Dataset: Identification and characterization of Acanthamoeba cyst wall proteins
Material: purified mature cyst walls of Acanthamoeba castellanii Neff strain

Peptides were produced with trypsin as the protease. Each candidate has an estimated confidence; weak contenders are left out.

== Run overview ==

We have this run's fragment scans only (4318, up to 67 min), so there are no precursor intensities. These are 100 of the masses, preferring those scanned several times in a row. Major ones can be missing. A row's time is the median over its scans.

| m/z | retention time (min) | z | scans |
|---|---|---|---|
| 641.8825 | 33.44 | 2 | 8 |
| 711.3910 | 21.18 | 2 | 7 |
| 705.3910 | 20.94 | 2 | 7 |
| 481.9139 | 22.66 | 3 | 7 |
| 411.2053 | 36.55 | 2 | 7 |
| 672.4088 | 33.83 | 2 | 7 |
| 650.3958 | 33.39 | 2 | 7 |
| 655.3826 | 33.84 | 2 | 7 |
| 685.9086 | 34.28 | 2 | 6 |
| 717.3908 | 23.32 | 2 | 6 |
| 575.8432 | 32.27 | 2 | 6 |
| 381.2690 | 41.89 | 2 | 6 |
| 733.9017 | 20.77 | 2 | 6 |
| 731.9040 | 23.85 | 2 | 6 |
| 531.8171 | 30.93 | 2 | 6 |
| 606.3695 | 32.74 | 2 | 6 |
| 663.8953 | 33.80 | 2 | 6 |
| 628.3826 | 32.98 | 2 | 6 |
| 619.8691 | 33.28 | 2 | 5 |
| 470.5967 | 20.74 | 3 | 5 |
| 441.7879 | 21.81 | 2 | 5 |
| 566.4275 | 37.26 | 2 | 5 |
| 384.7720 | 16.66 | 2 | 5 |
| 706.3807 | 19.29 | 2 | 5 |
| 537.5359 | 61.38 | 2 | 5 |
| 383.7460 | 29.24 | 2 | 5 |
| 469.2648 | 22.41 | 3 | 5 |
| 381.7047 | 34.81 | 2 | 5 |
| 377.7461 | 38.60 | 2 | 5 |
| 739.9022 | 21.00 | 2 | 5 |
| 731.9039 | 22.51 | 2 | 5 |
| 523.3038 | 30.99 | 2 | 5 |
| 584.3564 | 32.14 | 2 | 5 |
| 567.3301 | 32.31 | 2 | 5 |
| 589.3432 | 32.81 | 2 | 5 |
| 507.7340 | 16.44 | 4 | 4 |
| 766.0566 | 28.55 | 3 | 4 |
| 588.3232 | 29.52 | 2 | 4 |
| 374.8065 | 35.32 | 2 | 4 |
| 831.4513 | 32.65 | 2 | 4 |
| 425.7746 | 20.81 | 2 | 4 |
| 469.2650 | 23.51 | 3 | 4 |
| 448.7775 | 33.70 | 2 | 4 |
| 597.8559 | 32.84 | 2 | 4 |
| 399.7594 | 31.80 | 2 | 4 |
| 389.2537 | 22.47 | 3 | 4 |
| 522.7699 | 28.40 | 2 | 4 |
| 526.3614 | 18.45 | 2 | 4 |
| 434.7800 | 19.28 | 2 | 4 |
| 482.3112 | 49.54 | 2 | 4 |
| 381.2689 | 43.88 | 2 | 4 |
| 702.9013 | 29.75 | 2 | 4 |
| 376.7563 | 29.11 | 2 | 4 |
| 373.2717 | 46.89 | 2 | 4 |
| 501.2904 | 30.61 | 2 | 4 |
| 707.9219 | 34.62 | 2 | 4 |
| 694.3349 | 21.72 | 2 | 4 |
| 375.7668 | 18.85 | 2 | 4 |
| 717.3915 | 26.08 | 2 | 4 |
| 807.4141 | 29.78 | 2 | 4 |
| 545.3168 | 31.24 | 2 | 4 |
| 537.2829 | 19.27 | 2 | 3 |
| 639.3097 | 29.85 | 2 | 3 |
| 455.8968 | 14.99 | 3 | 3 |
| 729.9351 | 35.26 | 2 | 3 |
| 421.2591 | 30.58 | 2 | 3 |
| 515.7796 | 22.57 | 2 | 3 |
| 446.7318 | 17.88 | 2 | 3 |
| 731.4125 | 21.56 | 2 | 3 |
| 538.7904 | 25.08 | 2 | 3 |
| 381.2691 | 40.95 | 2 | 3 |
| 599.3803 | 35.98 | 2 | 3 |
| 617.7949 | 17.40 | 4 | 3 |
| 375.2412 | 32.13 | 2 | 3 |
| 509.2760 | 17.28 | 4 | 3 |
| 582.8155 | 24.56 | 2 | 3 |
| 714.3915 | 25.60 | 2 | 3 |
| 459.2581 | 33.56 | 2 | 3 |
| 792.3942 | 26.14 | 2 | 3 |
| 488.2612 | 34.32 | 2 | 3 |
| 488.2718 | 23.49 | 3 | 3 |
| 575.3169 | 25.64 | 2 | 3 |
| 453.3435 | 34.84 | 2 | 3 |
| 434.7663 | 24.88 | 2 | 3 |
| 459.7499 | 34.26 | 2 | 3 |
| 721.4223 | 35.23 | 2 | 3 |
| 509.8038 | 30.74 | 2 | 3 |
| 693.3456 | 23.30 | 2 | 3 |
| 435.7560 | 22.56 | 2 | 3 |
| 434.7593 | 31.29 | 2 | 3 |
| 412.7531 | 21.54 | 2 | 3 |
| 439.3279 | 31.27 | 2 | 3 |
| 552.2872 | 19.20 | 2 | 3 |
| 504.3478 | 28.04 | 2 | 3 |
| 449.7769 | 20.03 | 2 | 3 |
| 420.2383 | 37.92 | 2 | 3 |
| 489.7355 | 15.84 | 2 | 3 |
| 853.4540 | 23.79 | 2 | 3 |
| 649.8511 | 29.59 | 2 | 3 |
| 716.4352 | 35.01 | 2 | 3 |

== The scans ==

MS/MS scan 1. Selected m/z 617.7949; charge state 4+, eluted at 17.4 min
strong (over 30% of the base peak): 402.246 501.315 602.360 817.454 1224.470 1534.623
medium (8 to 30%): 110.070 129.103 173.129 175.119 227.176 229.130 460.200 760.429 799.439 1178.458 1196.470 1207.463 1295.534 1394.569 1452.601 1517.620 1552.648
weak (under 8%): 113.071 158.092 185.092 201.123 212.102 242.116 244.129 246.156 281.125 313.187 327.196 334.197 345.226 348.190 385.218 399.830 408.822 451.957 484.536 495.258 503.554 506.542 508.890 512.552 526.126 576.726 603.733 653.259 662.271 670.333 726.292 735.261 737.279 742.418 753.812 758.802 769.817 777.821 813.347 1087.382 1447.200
Peak identities: y1 +R at 175.119; y2 +A at 246.156; y3 +V at 345.226; y4 +G at 402.246; y5 +V at 501.315; y6 +T at 602.360; y8 +GT at 760.429; y9 +G at 817.454; y21^3 at 670.333; b2 +KD at 244.129; b4 +TD at 460.200; b6 +C(cam)N(deam) at 735.261; b11 at 1224.470; b11^3 at 408.822; b12^2 +V at 662.271; b13 +A at 1394.569; b14^2 +G at 726.292; b14^3 at 484.536; b15 +T at 1552.648; y1-NH3 at 158.092; y2-NH3 at 229.130; y4-NH3 at 385.218; y8-H2O at 742.418; y9-H2O at 799.439; b11-H2O^2 at 603.733; b12-H2O^2 at 653.259; b15-H2O at 1534.623; a11 at 1196.470; internal-TV-CO at 173.129; internal-TV at 201.123; immonium H at 110.070
Call: KDTDC(cam)N(deam)GHGTHVAGTVGGTTVGVAR
Confidence in the match: 98%
Could also be: none
Protein: Peptidase S8 and S53 subtilisin kexin sedolisin, putative (ACA1_223330, L8GSQ9)

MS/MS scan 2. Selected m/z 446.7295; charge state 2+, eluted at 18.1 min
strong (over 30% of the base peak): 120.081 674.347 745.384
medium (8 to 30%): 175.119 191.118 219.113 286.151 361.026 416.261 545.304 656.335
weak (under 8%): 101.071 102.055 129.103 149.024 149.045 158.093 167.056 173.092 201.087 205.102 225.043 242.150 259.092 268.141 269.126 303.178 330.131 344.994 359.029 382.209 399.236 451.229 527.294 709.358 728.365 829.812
Peak identities: y1 +R at 175.119; y2 +Q at 303.178; y3 +I at 416.261; y4 +E at 545.304; y5 +E at 674.347; y6 +A at 745.384; b2 +FA at 219.113; y1-NH3 at 158.093; y2-NH3 at 286.151; y3-NH3 at 399.236; y4-H2O at 527.294; y5-H2O at 656.335; y6-NH3 at 728.365; a2 at 191.118; internal-AE-CO at 173.092; internal-AE at 201.087; internal-IQ at 242.150; internal-EE at 259.092; internal-AEE at 330.131; immonium Q at 101.071; immonium E at 102.055; immonium F at 120.081
Call: FAEEIQR
Confidence in the match: 99%
Could also be: none
Protein: Uncharacterized protein (ACA1_142840, L8HBI7)

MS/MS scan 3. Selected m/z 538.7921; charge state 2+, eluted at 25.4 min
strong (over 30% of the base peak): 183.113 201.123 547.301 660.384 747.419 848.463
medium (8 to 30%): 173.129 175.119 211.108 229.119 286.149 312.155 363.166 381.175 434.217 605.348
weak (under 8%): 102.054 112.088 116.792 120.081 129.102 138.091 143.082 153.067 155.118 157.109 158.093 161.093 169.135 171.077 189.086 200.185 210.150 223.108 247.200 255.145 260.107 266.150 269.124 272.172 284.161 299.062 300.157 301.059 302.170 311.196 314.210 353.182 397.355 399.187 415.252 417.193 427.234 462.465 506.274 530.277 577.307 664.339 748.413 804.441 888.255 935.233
Peak identities: y1 +R at 175.119; y3 +MQ at 434.217; y4 +L at 547.301; y5 +I at 660.384; y6 +S at 747.419; y7 +T at 848.463; b2 +EV at 229.119; b4 +TS at 417.193; b5 +I at 530.277; y1-H2O at 157.109; y1-NH3 at 158.093; y2-NH3 at 286.149; b2-H2O at 211.108; b3-H2O at 312.155; b4-H2O at 399.187; a1 at 102.054; a2 at 201.123; a3 at 302.170; internal-TS-CO at 161.093; internal-TS-H2O at 171.077; internal-TS at 189.086; internal-MQ at 260.107; internal-SIL at 314.210; internal-TSIL at 415.252; immonium R-NH3 at 112.088
Call: EVTSILMQR
Confidence in the match: 99%
Could also be: none
Protein: 40S ribosomal protein S4 (ACA1_097000, L8GJ32)

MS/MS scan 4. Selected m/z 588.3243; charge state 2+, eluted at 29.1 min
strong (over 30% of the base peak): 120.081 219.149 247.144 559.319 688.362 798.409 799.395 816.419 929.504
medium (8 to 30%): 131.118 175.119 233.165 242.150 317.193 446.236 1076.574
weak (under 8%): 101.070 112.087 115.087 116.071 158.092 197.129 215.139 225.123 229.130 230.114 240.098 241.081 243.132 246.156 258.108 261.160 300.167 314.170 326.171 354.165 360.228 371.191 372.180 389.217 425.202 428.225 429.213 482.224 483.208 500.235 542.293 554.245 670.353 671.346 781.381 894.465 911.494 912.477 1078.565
Peak identities: y1 +R at 175.119; y2 +A at 246.156; y3 +A at 317.193; y4 +E at 446.236; y5 +L at 559.319; y6 +E at 688.362; y7 +Q at 816.419; y8 +L at 929.504; y9 +F at 1076.574; b2 +VF at 247.144; b3 +L at 360.228; y1-NH3 at 158.092; y3-NH3 at 300.167; y4-H2O at 428.225; y4-NH3 at 429.213; y5-NH3 at 542.293; y6-H2O at 670.353; y7-H2O at 798.409; y7-NH3 at 799.395; y8-H2O at 911.494; b8-H2O at 912.477; a2 at 219.149; internal-EL-CO at 215.139; internal-EL-H2O at 225.123; internal-QE-CO at 230.114; internal-FL-CO at 233.165; internal-QE-H2O at 240.098; internal-LQ at 242.150; internal-EL at 243.132; internal-QE at 258.108; internal-FL at 261.160; internal-LEA at 314.170; internal-LQE at 371.191; internal-FLQ at 389.217; internal-QELE at 500.235; immonium Q at 101.070; immonium R-NH3 at 112.087; immonium F at 120.081
Call: VFLQELEAAR
Confidence in the match: 99%
Could also be: none
Protein: Arp2/3 complex 34 kDa subunit (ACA1_066000, L8GWZ2)

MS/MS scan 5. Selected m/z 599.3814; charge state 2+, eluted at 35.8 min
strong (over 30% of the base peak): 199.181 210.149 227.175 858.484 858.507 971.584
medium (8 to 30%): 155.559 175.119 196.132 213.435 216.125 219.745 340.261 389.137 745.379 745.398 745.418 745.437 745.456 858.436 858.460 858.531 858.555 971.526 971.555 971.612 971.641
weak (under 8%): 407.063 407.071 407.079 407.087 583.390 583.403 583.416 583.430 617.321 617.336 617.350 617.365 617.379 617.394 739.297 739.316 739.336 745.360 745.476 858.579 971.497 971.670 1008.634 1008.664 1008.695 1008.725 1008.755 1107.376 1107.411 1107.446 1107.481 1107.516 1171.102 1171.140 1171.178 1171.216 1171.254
Peak identities: y1 +R at 175.119; y5 at 617.365; y6 +Q at 745.418; y7 +L at 858.507; y8 +I at 971.584; b2 +LI at 227.175; b3 +I at 340.261; a2 at 199.181
Call: LIILQSLIER
Confidence in the match: 95%
Could also be: none
Protein: HAM1-like N-terminal domain-containing protein (ACA1_157970, L8H976)

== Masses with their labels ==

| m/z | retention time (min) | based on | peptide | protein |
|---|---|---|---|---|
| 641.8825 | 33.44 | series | probably an ethoxylated polymer, one of a series with steps of C2H4O | - |
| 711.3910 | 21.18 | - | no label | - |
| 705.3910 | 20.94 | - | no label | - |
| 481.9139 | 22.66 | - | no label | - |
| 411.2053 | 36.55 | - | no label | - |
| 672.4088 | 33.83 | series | probably an ethoxylated polymer, one of a series with steps of C2H4O | - |
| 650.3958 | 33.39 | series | probably an ethoxylated polymer, one of a series with steps of C2H4O | - |
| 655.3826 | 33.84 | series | probably an ethoxylated polymer, one of a series with steps of C2H4O | - |
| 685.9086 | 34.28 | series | probably an ethoxylated polymer, one of a series with steps of C2H4O | - |
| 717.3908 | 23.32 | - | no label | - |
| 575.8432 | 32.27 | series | probably an ethoxylated polymer, one of a series with steps of C2H4O | - |
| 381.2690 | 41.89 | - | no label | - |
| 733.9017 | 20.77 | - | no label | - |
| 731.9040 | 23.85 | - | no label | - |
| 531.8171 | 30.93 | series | probably an ethoxylated polymer, one of a series with steps of C2H4O | - |
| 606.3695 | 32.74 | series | probably an ethoxylated polymer, one of a series with steps of C2H4O | - |
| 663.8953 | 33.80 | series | probably an ethoxylated polymer, one of a series with steps of C2H4O | - |
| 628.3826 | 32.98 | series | probably an ethoxylated polymer, one of a series with steps of C2H4O | - |
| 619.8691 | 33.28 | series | probably an ethoxylated polymer, one of a series with steps of C2H4O | - |
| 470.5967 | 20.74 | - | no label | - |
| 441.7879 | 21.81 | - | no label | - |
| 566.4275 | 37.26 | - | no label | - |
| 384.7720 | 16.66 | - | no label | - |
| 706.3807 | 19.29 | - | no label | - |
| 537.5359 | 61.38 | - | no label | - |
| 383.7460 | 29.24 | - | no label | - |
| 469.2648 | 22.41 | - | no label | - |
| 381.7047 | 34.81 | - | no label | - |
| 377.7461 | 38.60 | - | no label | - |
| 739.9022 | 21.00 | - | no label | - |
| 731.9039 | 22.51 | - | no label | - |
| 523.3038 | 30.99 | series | probably an ethoxylated polymer, one of a series with steps of C2H4O | - |
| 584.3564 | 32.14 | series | probably an ethoxylated polymer, one of a series with steps of C2H4O | - |
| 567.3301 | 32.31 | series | probably an ethoxylated polymer, one of a series with steps of C2H4O | - |
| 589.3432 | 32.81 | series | probably an ethoxylated polymer, one of a series with steps of C2H4O | - |
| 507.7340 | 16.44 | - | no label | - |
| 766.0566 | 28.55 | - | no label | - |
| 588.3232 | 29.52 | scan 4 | VFLQELEAAR | Arp2/3 complex 34 kDa subunit (L8GWZ2) |
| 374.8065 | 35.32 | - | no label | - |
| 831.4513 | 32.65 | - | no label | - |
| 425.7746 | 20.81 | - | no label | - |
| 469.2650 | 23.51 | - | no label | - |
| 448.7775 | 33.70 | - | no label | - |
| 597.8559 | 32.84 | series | probably an ethoxylated polymer, one of a series with steps of C2H4O | - |
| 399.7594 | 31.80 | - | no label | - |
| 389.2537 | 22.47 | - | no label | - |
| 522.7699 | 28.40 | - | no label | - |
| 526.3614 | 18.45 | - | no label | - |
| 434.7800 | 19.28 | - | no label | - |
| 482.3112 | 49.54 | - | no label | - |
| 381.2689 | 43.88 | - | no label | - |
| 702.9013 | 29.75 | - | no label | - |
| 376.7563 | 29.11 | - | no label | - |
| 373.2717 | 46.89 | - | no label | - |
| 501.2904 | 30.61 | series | probably an ethoxylated polymer, one of a series with steps of C2H4O | - |
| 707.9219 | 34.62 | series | probably an ethoxylated polymer, one of a series with steps of C2H4O | - |
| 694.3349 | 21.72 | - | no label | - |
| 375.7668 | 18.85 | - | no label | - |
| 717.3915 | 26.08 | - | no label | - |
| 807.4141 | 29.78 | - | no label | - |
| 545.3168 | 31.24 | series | probably an ethoxylated polymer, one of a series with steps of C2H4O | - |
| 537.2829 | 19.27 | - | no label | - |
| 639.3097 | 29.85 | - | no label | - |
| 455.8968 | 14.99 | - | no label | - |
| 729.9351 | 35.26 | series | probably an ethoxylated polymer, one of a series with steps of C2H4O | - |
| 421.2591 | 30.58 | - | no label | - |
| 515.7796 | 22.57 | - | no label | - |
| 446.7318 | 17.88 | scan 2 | FAEEIQR | Uncharacterized protein (L8HBI7) |
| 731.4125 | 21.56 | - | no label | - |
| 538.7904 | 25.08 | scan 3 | EVTSILMQR | 40S ribosomal protein S4 (L8GJ32) |
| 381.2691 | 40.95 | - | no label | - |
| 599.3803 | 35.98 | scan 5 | LIILQSLIER | HAM1-like N-terminal domain-containing protein (L8H976) |
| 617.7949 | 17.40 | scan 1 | KDTDC(cam)N(deam)GHGTHVAGTVGGTTVGVAR | Peptidase S8 and S53 subtilisin kexin sedolisin, putative (L8GSQ9) |
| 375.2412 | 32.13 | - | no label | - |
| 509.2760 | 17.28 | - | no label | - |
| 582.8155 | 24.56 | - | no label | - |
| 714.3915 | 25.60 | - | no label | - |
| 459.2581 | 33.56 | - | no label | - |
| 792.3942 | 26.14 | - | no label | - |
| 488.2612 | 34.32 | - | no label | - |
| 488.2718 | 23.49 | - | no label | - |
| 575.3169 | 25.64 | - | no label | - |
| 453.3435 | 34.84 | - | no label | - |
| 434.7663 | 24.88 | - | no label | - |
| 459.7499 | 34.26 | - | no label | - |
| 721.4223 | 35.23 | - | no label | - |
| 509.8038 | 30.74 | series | probably an ethoxylated polymer, one of a series with steps of C2H4O | - |
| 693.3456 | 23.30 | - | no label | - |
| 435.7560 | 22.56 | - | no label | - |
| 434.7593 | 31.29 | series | probably an ethoxylated polymer, one of a series with steps of C2H4O | - |
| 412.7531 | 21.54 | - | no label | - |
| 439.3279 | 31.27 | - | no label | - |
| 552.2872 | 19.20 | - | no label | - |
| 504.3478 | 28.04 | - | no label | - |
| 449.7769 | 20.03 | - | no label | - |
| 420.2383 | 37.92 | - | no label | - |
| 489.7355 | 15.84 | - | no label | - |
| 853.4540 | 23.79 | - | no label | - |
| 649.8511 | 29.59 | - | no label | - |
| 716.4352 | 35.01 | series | probably an ethoxylated polymer, one of a series with steps of C2H4O | - |

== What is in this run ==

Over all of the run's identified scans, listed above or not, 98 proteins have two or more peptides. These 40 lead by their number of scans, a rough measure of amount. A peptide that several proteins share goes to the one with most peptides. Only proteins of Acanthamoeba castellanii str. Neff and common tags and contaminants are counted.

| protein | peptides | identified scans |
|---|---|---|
| Trypsin (P00761, Sus scrofa), a common contaminant | 10 | 54 |
| Keratin, type II cytoskeletal 1 (KRT1, P04264, Homo sapiens), a common contaminant | 28 | 43 |
| Keratin, type I cytoskeletal 10 (KRT10, P13645, Homo sapiens), a common contaminant | 26 | 38 |
| Peptidase S8 and S53 subtilisin kexin sedolisin, putative (ACA1_223330, L8GSQ9) | 13 | 35 |
| Keratin, type II cytoskeletal 2 epidermal (KRT2, P35908, Homo sapiens), a common contaminant | 20 | 26 |
| Arp2/3 complex 34 kDa subunit (ACA1_066000, L8GWZ2) | 13 | 18 |
| Eukaryotic translation elongation factor 2, putative (ACA1_220140, L8GT20) | 15 | 16 |
| Albumin (ALB, P02769, Bos taurus), a common contaminant | 14 | 14 |
| Carbohydrate binding domain cbm49 protein (ACA1_245650, L8GK98) | 4 | 14 |
| Prohibitin (ACA1_209830, L8GYH4) | 11 | 13 |
| 40S ribosomal protein S4 (ACA1_097000, L8GJ32) | 10 | 13 |
| Eukaryotic initiation factor, putative (ACA1_163130, L8H146) | 9 | 12 |
| Keratin, type I cytoskeletal 9 (KRT9, P35527, Homo sapiens), a common contaminant | 11 | 11 |
| Guanine nucleotide-binding protein beta subunit, putative (ACA1_199990, L8H4P8) | 11 | 11 |
| GAMMA CA3 (GAMMA CARBONIC ANHYDRASE 3), putative (ACA1_260080, L8GFM8) | 9 | 11 |
| Peptidase S8 and S53 subtilisin kexin sedolisin, putative (ACA1_222700, L8GS49) | 7 | 11 |
| Serine proteinase (ACA1_155550, L8H1H6) | 7 | 11 |
| Keratin, type II cytoskeletal 5 (KRT5, P13647, Homo sapiens), a common contaminant | 10 | 10 |
| CBS domain containing protein (ACA1_382260, L8GVX6) | 10 | 10 |
| RNA helicase (ACA1_054340, L8H7J0) | 9 | 10 |
| Eukaryotic porin protein (ACA1_105930, L8GMR7) | 9 | 10 |
| WH2 motif domain containing protein (ACA1_127630, L8GE17) | 8 | 10 |
| Choice-of-anchor A domain-containing protein (ACA1_164810, L8GRM4) | 6 | 10 |
| Elongation factor 1alpha, somatic form, putative (ACA1_138040, L8GZK1) | 5 | 10 |
| Twinarginine translocation pathway protein, putative (ACA1_068450, L8HFQ2) | 9 | 9 |
| protein-synthesizing GTPase (ACA1_385380, L8H955) | 9 | 9 |
| Actinrelated protein 3, putative (ACA1_396540, L8HDK5) | 6 | 8 |
| Keratin, type I cytoskeletal 14 (KRT14, P02533, Homo sapiens), a common contaminant | 7 | 7 |
| Nucleolar protein 56 (ACA1_180800, L8GDR3) | 7 | 7 |
| rRNA 2'-O-methyltransferase fibrillarin (ACA1_025690, L8GIQ2) | 7 | 7 |
| Prohibitin (ACA1_291550, L8HJF7) | 7 | 7 |
| Small ribosomal subunit protein eS1 (ACA1_220040, L8GQT3) | 7 | 7 |
| Actin-1, putative (ACA1_036280, L8HCZ7) | 6 | 7 |
| Uncharacterized protein (ACA1_149440, L8HEE2) | 5 | 7 |
| Mitochondrial phosphate transporter, putative (ACA1_173800, L8HHN8) | 6 | 6 |
| Uncharacterized protein (ACA1_174580, L8HHV7) | 6 | 6 |
| 60S ribosomal protein L7a (ACA1_271300, L8GNH8) | 6 | 6 |
| Uncharacterized protein (ACA1_253470, L8HAX9) | 6 | 6 |
| Oxidoreductase, short chain dehydrogenase/reductase superfamily protein (ACA1_387740, L8GE81) | 5 | 6 |
| CBS domain containing protein (ACA1_147740, L8GJM0) | 5 | 6 |